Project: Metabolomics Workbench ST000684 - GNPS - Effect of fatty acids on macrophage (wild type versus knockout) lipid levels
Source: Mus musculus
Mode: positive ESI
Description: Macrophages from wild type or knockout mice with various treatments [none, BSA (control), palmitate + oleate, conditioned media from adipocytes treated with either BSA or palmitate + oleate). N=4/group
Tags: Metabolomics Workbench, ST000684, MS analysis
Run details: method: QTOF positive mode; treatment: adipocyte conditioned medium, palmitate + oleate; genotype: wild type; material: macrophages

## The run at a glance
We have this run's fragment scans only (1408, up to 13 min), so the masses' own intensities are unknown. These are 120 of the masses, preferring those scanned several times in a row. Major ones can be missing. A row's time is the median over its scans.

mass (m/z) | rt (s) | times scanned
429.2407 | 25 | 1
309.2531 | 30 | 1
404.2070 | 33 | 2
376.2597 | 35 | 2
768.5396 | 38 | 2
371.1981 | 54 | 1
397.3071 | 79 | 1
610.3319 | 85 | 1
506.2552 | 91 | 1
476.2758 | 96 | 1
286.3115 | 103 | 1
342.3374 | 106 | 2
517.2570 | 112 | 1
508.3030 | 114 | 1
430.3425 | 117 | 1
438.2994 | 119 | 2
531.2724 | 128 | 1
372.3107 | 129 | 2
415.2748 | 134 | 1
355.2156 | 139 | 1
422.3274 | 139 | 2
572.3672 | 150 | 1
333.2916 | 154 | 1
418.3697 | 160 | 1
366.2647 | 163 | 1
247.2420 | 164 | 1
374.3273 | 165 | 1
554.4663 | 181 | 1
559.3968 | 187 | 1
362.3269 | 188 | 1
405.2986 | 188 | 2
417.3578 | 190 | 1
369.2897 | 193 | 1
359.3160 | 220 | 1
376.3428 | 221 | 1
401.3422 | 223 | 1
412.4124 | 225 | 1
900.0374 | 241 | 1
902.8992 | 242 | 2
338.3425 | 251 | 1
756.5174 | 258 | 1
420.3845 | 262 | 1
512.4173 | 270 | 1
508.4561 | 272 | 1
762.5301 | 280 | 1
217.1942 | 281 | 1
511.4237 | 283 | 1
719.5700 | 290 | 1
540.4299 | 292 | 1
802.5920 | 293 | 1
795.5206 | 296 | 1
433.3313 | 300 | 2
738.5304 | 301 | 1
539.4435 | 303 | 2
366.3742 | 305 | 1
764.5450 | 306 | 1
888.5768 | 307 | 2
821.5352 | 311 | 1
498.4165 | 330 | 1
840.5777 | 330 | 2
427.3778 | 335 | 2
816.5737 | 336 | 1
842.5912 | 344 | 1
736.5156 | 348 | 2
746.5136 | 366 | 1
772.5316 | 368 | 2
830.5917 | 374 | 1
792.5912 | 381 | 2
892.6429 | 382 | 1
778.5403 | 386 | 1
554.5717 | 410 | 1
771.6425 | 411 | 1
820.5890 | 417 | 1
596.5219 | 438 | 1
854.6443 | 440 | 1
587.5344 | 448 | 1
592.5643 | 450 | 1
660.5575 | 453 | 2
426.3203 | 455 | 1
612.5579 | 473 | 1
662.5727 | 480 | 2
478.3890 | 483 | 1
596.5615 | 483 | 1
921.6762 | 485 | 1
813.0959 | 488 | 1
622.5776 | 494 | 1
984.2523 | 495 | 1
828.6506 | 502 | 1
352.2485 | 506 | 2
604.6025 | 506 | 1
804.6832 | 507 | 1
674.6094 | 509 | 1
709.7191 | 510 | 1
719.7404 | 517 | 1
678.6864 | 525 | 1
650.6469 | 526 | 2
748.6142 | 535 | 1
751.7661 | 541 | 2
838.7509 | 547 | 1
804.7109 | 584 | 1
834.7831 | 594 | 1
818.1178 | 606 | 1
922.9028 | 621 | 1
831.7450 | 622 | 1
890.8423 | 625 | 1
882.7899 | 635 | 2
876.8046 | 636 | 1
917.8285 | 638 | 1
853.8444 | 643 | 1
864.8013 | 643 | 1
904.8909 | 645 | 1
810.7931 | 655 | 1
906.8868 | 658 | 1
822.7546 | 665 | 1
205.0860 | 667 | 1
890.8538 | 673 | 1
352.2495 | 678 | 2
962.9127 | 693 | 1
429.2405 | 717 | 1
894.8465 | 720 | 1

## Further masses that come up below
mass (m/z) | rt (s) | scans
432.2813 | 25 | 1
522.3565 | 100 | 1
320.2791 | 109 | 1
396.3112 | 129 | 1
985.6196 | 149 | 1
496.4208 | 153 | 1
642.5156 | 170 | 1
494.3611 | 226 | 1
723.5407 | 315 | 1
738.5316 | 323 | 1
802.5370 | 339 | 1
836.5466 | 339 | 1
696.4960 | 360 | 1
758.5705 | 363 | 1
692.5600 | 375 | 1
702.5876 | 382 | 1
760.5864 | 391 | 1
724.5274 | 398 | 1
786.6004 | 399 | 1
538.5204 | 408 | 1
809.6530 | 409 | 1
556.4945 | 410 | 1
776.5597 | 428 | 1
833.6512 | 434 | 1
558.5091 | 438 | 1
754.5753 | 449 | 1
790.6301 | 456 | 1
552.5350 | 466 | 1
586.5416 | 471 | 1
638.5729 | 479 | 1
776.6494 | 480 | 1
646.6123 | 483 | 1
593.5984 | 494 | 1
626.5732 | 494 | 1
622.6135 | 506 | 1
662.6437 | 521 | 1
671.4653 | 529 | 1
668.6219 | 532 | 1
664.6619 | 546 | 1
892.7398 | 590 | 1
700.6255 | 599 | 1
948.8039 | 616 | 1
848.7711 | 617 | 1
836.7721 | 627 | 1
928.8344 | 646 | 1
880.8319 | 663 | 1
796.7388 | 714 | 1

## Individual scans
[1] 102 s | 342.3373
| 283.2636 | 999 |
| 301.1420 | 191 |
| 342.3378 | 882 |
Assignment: Tentatively hexadecanoylcholine, CCCCCCCCCCCCCCCC(=O)OCC[N+](C)(C)C or a related isomer (C21H44NO2, [M]+). Estimated probability 0.53. Class: Organonitrogen compounds.
Peaks:
  342.3378: precursor
  283.2636: C18H35O2+ (loss of C3H9N)

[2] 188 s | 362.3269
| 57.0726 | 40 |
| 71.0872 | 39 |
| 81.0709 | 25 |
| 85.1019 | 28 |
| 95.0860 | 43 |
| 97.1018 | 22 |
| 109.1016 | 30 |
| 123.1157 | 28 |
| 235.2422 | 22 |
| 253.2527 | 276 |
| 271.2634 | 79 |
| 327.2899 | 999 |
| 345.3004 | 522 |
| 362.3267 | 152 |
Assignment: Likely the lipid MG 17:0 (C20H40O4, [M+NH4]+). Estimated probability 0.83.
Peaks:
  362.3267: precursor
  345.3004: C20H41O4+ (loss of NH3)
  327.2899: C20H39O3+ (loss of H2O + NH3)
  271.2634: C17H35O2+ (loss of C3H9NO2)
  253.2527: C17H33O+
  95.0860: C7H11+

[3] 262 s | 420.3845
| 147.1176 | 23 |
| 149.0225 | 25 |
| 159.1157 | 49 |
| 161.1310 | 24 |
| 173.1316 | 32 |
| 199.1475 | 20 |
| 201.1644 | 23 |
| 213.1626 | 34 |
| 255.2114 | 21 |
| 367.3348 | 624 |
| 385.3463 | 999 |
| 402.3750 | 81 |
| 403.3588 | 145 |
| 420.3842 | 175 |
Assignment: Tentatively CC(C)CCCC(C)C1CCC2C3CC4OC45CC(O)CCC5(C)C3CCC12C or a related isomer (C27H46O2, [M+NH4]+). Estimated probability 0.63. Class: Steroids and steroid derivatives.
Peaks:
  420.3842: precursor
  403.3588: C27H47O2+ (loss of NH3)
  402.3750: C27H48NO+ (loss of H2O)
  385.3463: C27H45O+ (loss of H2O + NH3)
  367.3348: C27H43+ (loss of 2 H2O + NH3)

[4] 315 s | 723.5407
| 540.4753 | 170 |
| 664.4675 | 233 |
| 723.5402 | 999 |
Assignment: A weak lead: SM 34:2;O2, C39H77N2O6P, [M+Na]+. Estimated probability 0.56.
Peaks:
  723.5402: precursor
  664.4675: C36H68NNaO6P+ (loss of C3H9N)

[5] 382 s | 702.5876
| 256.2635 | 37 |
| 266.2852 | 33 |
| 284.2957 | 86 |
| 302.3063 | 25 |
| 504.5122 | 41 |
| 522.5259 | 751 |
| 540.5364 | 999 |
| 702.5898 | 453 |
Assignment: [M+H]+ of C40H79NO8. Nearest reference: HexCer 34:0;O2; the fit is partial.
Peaks:
  702.5898: precursor
  540.5364: C34H70NO3+
  522.5259: C34H68NO2+
  504.5122: C34H66NO+
  284.2957: C18H38NO+
  266.2852: C18H36N+
  256.2635: C16H34NO+

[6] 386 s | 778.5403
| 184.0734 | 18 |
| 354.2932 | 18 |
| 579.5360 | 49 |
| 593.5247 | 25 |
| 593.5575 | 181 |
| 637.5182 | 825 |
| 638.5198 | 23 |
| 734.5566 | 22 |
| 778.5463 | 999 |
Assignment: Lipid: PE 39:6 (C44H76NO8P, [M+H]+).
Peaks:
  778.5463: precursor
  637.5182: C42H69O4+
  579.5360: C37H71O4+

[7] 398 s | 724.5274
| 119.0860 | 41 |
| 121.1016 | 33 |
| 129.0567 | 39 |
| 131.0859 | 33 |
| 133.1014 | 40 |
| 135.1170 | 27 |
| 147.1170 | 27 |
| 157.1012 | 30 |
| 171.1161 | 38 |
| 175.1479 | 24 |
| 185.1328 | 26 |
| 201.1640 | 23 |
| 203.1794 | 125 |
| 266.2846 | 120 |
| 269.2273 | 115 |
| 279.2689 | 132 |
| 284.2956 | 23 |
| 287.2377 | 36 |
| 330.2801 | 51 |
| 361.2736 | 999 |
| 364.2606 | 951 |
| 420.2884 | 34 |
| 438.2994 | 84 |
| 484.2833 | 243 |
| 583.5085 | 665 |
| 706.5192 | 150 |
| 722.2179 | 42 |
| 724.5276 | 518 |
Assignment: A weak lead: PE O-36:5, C41H74NO7P, [M+H]+. Estimated probability 0.58.
Peaks:
  724.5276: precursor
  706.5192: C41H73NO6P+ (loss of H2O)
  583.5085: C39H67O3+
  484.2833: C25H43NO6P+
  438.2994: C21H45NO6P+
  364.2606: C18H39NO4P+
  361.2736: C23H37O3+
  330.2801: C22H36NO+
  279.2689: C19H35O+
  269.2273: C20H29+
  266.2846: C18H36N+
  203.1794: C15H23+
  119.0860: C9H11+

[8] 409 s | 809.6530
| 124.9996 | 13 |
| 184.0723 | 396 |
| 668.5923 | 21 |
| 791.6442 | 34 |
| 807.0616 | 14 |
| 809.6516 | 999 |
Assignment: Likely the lipid SM 42:4;O2 (C47H89N2O6P, [M+H]+). A better scan would help confirm this. Estimated probability 0.89.
Peaks:
  809.6516: precursor
  791.6442: C47H88N2O5P+ (loss of H2O)
  184.0723: C5H15NO4P+

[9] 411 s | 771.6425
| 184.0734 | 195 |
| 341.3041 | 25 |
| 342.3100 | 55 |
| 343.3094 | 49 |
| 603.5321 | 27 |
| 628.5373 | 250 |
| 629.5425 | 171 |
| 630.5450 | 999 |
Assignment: A weak lead: SM 39:2;O2, C44H87N2O6P, [M+H]+. Estimated probability 0.65.
Peaks:
  343.3094: C23H39N2+
  184.0734: C5H15NO4P+

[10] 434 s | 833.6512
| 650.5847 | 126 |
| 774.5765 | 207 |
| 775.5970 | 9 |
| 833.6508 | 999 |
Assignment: [M+Na]+ of SM 42:3;O2, C47H91N2O6P. Estimated probability 0.97.
Peaks:
  833.6508: precursor
  775.5970: C45H85NaO6P+ (loss of C2H6N2)
  774.5765: C44H82NNaO6P+ (loss of C3H9N)

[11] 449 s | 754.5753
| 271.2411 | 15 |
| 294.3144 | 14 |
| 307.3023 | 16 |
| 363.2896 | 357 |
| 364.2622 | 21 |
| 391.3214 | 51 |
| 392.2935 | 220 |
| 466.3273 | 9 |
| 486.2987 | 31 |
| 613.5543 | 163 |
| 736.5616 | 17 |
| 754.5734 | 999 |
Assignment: A weak lead: PE O-38:4, C43H80NO7P, [M+H]+. Estimated probability 0.60.
Peaks:
  754.5734: precursor
  736.5616: C43H79NO6P+ (loss of H2O)
  613.5543: C41H73O3+
  486.2987: C25H45NO6P+
  391.3214: C25H43O3+
  363.2896: C23H39O3+
  294.3144: C20H40N+
  271.2411: C20H31+

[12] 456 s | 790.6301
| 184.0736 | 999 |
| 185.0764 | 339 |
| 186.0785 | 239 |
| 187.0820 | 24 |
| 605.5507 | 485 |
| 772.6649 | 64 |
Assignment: Fragments are those of a phosphatidylcholine. Mass fits PC 36:0, C44H88NO8P, as [M+H]+.
Peaks:
  605.5507: C39H73O4+
  184.0736: C5H15NO4P+

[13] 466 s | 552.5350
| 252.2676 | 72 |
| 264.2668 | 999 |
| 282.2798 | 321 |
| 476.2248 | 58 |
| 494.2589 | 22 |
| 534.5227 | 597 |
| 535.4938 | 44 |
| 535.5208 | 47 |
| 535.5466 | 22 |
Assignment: The fragments point to ceramide: Cer 18:1;O2/17:0, C35H69NO3, [M+H]+.
Peaks:
  534.5227: C35H68NO2+ (loss of H2O)
  282.2798: C18H36NO+
  252.2676: C17H34N+

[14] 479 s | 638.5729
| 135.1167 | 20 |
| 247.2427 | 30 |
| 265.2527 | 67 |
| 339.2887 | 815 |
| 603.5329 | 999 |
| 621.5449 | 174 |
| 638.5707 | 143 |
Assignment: Fragments are those of a diacylglycerol. Mass fits DG 18:1_18:1, C39H72O5, as [M+NH4]+.
Peaks:
  638.5707: precursor
  621.5449: C39H73O5+ (loss of NH3)
  603.5329: C39H71O4+ (loss of H2O + NH3)
  339.2887: C21H39O3+
  265.2527: C18H33O+

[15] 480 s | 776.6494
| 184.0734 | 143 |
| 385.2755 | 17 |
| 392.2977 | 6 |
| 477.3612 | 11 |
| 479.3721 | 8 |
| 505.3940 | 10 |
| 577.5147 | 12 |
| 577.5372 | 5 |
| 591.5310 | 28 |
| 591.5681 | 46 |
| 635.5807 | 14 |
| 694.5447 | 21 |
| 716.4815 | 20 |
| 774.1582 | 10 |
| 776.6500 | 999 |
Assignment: [M+H]+ of PC O-36:0, C44H90NO7P (rule-based lipid annotation).
Peaks:
  776.6500: precursor
  591.5681: C39H75O3+
  385.2755: C25H37O3+
  184.0734: C5H15NO4P+

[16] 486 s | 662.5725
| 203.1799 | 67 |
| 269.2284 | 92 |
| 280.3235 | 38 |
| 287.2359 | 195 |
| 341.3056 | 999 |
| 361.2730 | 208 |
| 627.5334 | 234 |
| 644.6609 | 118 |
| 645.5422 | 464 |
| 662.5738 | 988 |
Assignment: DG 18:0_20:4, C41H72O5, [M+NH4]+; diacylglycerol by its class-specific fragments.
Peaks:
  662.5738: precursor
  645.5422: C41H73O5+ (loss of NH3)
  627.5334: C41H71O4+ (loss of H2O + NH3)
  361.2730: C23H37O3+
  341.3056: C21H41O3+
  287.2359: C20H31O+
  203.1799: C15H23+

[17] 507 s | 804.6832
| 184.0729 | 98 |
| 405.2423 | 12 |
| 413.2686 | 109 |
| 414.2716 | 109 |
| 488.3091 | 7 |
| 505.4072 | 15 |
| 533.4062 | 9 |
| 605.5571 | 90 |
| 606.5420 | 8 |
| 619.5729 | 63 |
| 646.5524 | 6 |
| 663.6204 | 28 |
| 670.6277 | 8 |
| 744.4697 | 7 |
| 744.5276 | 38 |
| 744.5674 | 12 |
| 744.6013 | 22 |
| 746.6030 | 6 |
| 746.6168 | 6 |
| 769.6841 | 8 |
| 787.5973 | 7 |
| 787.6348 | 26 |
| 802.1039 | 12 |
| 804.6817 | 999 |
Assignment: [M+H]+ of PC O-38:0, C46H94NO7P (rule-based lipid annotation).
Peaks:
  804.6817: precursor
  670.6277: C41H85NO3P+
  646.5524: C37H77NO5P+
  184.0729: C5H15NO4P+

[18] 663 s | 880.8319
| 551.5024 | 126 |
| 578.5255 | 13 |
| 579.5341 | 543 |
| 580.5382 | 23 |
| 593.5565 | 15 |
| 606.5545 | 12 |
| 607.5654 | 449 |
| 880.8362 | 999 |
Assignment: Lipid: TG 52:0 (C55H106O6, [M+NH4]+).
Peaks:
  880.8362: precursor
  607.5654: C39H75O4+
  579.5341: C37H71O4+
  551.5024: C35H67O4+

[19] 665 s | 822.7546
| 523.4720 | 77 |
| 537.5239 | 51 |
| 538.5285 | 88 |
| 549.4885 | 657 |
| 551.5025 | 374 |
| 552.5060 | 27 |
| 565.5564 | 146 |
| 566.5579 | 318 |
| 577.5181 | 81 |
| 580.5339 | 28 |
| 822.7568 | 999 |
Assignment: Level 3: TG 48:1 | C51H96O6 | [M+NH4]+. Sum composition; the individual chains are not resolved.
Peaks:
  822.7568: precursor
  577.5181: C37H69O4+
  565.5564: C37H73O3+
  551.5025: C35H67O4+
  549.4885: C35H65O4+
  537.5239: C35H69O3+
  523.4720: C33H63O4+

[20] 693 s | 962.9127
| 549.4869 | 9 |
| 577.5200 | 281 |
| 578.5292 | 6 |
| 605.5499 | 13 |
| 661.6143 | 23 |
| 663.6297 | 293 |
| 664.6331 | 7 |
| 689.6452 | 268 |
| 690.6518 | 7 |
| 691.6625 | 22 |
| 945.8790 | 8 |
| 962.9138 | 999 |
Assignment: Lipid: TG 58:1 (C61H116O6, [M+NH4]+).
Peaks:
  962.9138: precursor
  691.6625: C45H87O4+
  689.6452: C45H85O4+
  663.6297: C43H83O4+
  661.6143: C43H81O4+
  605.5499: C39H73O4+
  577.5200: C37H69O4+

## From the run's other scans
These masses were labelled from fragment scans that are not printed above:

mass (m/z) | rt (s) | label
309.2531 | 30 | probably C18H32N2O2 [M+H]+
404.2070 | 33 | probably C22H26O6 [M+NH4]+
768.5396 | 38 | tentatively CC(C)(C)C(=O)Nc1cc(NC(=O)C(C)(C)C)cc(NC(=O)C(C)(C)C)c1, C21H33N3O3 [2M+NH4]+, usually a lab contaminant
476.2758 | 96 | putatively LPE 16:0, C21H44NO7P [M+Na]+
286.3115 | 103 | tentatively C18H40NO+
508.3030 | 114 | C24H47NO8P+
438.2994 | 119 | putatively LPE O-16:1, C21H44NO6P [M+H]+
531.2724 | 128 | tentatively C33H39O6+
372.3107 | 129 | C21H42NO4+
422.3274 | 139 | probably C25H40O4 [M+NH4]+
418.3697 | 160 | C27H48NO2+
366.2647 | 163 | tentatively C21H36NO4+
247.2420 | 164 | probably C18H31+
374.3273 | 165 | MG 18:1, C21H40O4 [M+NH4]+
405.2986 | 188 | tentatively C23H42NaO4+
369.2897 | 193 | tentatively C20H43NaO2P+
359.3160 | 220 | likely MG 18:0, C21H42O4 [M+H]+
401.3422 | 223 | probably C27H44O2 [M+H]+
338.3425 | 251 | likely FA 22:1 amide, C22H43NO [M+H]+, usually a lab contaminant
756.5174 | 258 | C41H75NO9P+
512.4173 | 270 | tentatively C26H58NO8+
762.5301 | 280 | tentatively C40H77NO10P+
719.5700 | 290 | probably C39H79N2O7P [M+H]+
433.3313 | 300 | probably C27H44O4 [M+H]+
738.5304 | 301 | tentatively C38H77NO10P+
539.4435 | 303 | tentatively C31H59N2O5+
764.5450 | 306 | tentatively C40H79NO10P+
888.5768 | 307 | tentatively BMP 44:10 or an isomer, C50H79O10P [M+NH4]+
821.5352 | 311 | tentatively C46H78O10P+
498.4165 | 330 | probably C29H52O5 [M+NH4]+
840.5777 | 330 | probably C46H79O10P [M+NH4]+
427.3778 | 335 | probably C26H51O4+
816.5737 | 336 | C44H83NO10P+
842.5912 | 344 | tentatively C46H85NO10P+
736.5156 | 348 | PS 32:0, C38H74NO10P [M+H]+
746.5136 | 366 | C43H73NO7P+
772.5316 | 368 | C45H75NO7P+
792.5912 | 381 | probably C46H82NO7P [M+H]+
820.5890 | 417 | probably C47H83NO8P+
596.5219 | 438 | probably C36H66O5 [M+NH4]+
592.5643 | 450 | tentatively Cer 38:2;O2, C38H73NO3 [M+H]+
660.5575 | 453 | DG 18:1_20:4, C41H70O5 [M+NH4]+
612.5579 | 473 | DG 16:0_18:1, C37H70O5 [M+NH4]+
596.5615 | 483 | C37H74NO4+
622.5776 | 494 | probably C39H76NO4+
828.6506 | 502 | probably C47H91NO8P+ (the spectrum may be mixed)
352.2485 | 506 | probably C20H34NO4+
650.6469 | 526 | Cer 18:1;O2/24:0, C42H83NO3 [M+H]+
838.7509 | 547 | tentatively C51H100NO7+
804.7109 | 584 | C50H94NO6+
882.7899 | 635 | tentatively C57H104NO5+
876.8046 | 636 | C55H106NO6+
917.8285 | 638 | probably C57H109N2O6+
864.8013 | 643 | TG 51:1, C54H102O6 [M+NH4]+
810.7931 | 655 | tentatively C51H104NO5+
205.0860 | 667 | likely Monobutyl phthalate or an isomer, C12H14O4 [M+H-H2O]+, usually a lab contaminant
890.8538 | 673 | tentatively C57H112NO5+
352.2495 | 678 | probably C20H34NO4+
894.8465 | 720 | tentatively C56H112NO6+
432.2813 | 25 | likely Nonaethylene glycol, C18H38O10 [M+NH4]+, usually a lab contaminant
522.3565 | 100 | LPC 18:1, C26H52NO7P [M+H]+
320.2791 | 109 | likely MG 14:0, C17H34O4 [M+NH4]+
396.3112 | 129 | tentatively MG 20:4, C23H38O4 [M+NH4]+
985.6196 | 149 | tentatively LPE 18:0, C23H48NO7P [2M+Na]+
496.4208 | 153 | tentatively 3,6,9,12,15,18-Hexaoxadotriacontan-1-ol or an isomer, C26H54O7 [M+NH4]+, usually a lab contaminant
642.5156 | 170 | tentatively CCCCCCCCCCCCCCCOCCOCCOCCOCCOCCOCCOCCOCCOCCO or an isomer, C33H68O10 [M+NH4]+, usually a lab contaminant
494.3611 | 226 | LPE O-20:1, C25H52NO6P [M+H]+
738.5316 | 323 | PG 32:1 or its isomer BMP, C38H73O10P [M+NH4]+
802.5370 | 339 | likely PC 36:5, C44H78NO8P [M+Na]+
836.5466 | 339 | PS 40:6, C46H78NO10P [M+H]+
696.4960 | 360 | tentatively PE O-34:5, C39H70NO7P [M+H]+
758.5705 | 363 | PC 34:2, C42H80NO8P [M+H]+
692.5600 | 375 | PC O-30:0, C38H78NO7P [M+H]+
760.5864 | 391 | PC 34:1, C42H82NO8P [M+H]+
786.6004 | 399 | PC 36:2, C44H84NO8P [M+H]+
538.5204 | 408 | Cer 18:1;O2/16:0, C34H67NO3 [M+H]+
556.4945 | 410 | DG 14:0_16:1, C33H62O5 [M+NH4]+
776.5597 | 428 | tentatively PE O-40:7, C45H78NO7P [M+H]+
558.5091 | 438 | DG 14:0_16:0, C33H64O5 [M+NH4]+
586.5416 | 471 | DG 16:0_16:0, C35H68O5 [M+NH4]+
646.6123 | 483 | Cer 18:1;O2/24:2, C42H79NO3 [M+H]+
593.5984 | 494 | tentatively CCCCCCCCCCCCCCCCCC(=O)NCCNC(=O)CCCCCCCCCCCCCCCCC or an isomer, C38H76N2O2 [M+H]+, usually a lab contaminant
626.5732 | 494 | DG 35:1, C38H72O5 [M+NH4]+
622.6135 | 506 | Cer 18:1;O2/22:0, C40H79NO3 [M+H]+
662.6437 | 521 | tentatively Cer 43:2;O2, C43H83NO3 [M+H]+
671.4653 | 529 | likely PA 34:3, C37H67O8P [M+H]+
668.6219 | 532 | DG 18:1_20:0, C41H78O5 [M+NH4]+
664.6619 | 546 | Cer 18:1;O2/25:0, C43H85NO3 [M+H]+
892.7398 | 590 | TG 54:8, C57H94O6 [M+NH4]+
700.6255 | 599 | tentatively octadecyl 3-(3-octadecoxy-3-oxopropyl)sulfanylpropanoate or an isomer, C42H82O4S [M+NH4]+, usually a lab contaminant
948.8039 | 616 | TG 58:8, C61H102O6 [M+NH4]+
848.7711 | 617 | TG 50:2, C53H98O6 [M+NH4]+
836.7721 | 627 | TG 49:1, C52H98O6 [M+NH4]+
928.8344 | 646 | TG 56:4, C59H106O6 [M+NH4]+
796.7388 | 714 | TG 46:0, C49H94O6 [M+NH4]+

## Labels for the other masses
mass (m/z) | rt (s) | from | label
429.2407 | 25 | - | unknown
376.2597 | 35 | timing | probably [M+H]+ of the molecule that gives 768.5396 (C21H33N3O3), usually a lab contaminant
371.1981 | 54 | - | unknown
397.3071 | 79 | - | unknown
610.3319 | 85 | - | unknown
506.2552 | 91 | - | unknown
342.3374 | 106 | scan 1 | tentatively hexadecanoylcholine or an isomer, C21H44NO2 [M]+
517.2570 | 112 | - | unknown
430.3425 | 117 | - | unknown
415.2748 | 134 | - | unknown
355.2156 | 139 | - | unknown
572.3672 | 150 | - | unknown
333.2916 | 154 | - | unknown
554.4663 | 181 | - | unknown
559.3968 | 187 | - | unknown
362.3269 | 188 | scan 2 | likely MG 17:0, C20H40O4 [M+NH4]+
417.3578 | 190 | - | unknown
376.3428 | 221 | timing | probably [M+NH4]+ of the molecule that gives 359.3160 (likely MG 18:0)
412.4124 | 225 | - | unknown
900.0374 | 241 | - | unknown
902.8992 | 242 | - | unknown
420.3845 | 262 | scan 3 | tentatively CC(C)CCCC(C)C1CCC2C3CC4OC45CC(O)CCC5(C)C3CCC12C or an isomer, C27H46O2 [M+NH4]+
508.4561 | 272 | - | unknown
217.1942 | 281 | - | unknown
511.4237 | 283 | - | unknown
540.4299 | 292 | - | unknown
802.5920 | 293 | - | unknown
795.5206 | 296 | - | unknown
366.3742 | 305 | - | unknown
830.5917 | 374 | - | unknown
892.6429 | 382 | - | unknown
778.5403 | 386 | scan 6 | PE 39:6, C44H76NO8P [M+H]+
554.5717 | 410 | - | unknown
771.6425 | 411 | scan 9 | tentatively SM 39:2;O2, C44H87N2O6P [M+H]+
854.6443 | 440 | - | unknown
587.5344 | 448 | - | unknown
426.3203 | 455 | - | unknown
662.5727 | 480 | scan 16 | DG 18:0_20:4, C41H72O5 [M+NH4]+
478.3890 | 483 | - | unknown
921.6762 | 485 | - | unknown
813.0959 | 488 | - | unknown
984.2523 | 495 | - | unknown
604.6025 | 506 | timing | probably [M+H-H2O]+ of the molecule that gives 622.6135 (Cer 18:1;O2/22:0)
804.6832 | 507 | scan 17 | PC O-38:0, C46H94NO7P [M+H]+
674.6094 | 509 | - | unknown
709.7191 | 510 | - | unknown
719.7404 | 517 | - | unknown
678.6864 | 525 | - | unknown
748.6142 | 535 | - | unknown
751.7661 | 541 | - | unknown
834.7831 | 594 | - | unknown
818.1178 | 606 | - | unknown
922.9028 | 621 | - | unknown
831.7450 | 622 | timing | probably [M+H]+ of the molecule that gives 848.7711 (TG 50:2)
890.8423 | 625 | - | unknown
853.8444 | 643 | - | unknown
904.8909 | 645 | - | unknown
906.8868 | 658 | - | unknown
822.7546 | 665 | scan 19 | TG 48:1, C51H96O6 [M+NH4]+
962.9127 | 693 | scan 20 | TG 58:1, C61H116O6 [M+NH4]+
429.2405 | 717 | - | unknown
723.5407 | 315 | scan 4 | tentatively SM 34:2;O2, C39H77N2O6P [M+Na]+
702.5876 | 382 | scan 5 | tentatively HexCer 34:0;O2 or an isomer, C40H79NO8 [M+H]+
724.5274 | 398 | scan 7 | tentatively PE O-36:5, C41H74NO7P [M+H]+
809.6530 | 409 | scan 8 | likely SM 42:4;O2, C47H89N2O6P [M+H]+
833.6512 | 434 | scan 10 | SM 42:3;O2, C47H91N2O6P [M+Na]+
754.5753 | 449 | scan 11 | tentatively PE O-38:4, C43H80NO7P [M+H]+
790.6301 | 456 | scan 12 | PC 36:0, C44H88NO8P [M+H]+
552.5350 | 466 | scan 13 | Cer 18:1;O2/17:0, C35H69NO3 [M+H]+
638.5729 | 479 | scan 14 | DG 18:1_18:1, C39H72O5 [M+NH4]+
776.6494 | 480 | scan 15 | PC O-36:0, C44H90NO7P [M+H]+
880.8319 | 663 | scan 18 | TG 52:0, C55H106O6 [M+NH4]+

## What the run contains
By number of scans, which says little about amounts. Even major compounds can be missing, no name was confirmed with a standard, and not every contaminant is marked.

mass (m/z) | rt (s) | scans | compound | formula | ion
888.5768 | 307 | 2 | tentatively BMP 44:10 or an isomer | C50H79O10P | [M+NH4]+
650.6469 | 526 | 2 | Cer 18:1;O2/24:0 | C42H83NO3 | [M+H]+
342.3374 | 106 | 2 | tentatively hexadecanoylcholine or an isomer | C21H44NO2 | [M]+
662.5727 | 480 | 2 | DG 18:0_20:4 | C41H72O5 | [M+NH4]+
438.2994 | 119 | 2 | putatively LPE O-16:1 | C21H44NO6P | [M+H]+
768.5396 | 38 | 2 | tentatively CC(C)(C)C(=O)Nc1cc(NC(=O)C(C)(C)C)cc(NC(=O)C(C)(C)C)c1, usually a lab contaminant | C21H33N3O3 | [2M+NH4]+
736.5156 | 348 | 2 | PS 32:0 | C38H74NO10P | [M+H]+
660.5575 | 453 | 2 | DG 18:1_20:4 | C41H70O5 | [M+NH4]+
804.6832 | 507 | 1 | PC O-38:0 | C46H94NO7P | [M+H]+
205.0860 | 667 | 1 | likely Monobutyl phthalate or an isomer, usually a lab contaminant | C12H14O4 | [M+H-H2O]+
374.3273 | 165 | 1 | MG 18:1 | C21H40O4 | [M+NH4]+
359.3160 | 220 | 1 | likely MG 18:0 | C21H42O4 | [M+H]+
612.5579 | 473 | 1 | DG 16:0_18:1 | C37H70O5 | [M+NH4]+
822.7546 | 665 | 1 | TG 48:1 | C51H96O6 | [M+NH4]+
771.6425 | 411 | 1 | tentatively SM 39:2;O2 | C44H87N2O6P | [M+H]+
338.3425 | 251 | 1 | likely FA 22:1 amide, usually a lab contaminant | C22H43NO | [M+H]+
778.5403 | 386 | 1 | PE 39:6 | C44H76NO8P | [M+H]+
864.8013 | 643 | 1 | TG 51:1 | C54H102O6 | [M+NH4]+
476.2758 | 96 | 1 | putatively LPE 16:0 | C21H44NO7P | [M+Na]+
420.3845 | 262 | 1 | tentatively CC(C)CCCC(C)C1CCC2C3CC4OC45CC(O)CCC5(C)C3CCC12C or an isomer | C27H46O2 | [M+NH4]+
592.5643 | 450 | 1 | tentatively Cer 38:2;O2 | C38H73NO3 | [M+H]+
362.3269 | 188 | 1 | likely MG 17:0 | C20H40O4 | [M+NH4]+
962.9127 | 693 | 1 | TG 58:1 | C61H116O6 | [M+NH4]+
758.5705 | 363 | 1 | PC 34:2 | C42H80NO8P | [M+H]+
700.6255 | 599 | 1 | tentatively octadecyl 3-(3-octadecoxy-3-oxopropyl)sulfanylpropanoate or an isomer, usually a lab contaminant | C42H82O4S | [M+NH4]+
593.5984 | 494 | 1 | tentatively CCCCCCCCCCCCCCCCCC(=O)NCCNC(=O)CCCCCCCCCCCCCCCCC or an isomer, usually a lab contaminant | C38H76N2O2 | [M+H]+
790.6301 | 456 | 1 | PC 36:0 | C44H88NO8P | [M+H]+
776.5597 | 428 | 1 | tentatively PE O-40:7 | C45H78NO7P | [M+H]+
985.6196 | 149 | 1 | tentatively LPE 18:0 | C23H48NO7P | [2M+Na]+
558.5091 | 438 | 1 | DG 14:0_16:0 | C33H64O5 | [M+NH4]+
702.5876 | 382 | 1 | tentatively HexCer 34:0;O2 or an isomer | C40H79NO8 | [M+H]+
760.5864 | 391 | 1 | PC 34:1 | C42H82NO8P | [M+H]+
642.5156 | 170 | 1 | tentatively CCCCCCCCCCCCCCCOCCOCCOCCOCCOCCOCCOCCOCCOCCO or an isomer, usually a lab contaminant | C33H68O10 | [M+NH4]+
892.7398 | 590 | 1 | TG 54:8 | C57H94O6 | [M+NH4]+
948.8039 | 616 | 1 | TG 58:8 | C61H102O6 | [M+NH4]+
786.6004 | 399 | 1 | PC 36:2 | C44H84NO8P | [M+H]+
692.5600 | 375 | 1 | PC O-30:0 | C38H78NO7P | [M+H]+
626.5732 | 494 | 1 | DG 35:1 | C38H72O5 | [M+NH4]+
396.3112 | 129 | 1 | tentatively MG 20:4 | C23H38O4 | [M+NH4]+
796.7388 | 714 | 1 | TG 46:0 | C49H94O6 | [M+NH4]+
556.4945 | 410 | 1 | DG 14:0_16:1 | C33H62O5 | [M+NH4]+
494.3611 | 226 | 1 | LPE O-20:1 | C25H52NO6P | [M+H]+
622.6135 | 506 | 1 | Cer 18:1;O2/22:0 | C40H79NO3 | [M+H]+
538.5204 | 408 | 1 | Cer 18:1;O2/16:0 | C34H67NO3 | [M+H]+
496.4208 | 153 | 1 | tentatively 3,6,9,12,15,18-Hexaoxadotriacontan-1-ol or an isomer, usually a lab contaminant | C26H54O7 | [M+NH4]+
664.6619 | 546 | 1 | Cer 18:1;O2/25:0 | C43H85NO3 | [M+H]+
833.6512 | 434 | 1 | SM 42:3;O2 | C47H91N2O6P | [M+Na]+
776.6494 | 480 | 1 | PC O-36:0 | C44H90NO7P | [M+H]+
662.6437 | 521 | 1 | tentatively Cer 43:2;O2 | C43H83NO3 | [M+H]+
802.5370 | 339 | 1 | likely PC 36:5 | C44H78NO8P | [M+Na]+
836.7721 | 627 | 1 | TG 49:1 | C52H98O6 | [M+NH4]+
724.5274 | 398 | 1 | tentatively PE O-36:5 | C41H74NO7P | [M+H]+
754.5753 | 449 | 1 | tentatively PE O-38:4 | C43H80NO7P | [M+H]+
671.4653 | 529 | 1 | likely PA 34:3 | C37H67O8P | [M+H]+
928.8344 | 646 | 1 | TG 56:4 | C59H106O6 | [M+NH4]+
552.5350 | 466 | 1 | Cer 18:1;O2/17:0 | C35H69NO3 | [M+H]+
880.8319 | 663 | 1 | TG 52:0 | C55H106O6 | [M+NH4]+
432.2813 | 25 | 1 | likely Nonaethylene glycol, usually a lab contaminant | C18H38O10 | [M+NH4]+
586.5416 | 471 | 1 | DG 16:0_16:0 | C35H68O5 | [M+NH4]+
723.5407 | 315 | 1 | tentatively SM 34:2;O2 | C39H77N2O6P | [M+Na]+
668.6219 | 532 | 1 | DG 18:1_20:0 | C41H78O5 | [M+NH4]+
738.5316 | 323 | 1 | PG 32:1 or its isomer BMP | C38H73O10P | [M+NH4]+
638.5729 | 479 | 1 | DG 18:1_18:1 | C39H72O5 | [M+NH4]+
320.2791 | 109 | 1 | likely MG 14:0 | C17H34O4 | [M+NH4]+
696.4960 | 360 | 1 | tentatively PE O-34:5 | C39H70NO7P | [M+H]+
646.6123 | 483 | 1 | Cer 18:1;O2/24:2 | C42H79NO3 | [M+H]+
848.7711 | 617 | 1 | TG 50:2 | C53H98O6 | [M+NH4]+
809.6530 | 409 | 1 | likely SM 42:4;O2 | C47H89N2O6P | [M+H]+
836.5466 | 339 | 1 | PS 40:6 | C46H78NO10P | [M+H]+
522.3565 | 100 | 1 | LPC 18:1 | C26H52NO7P | [M+H]+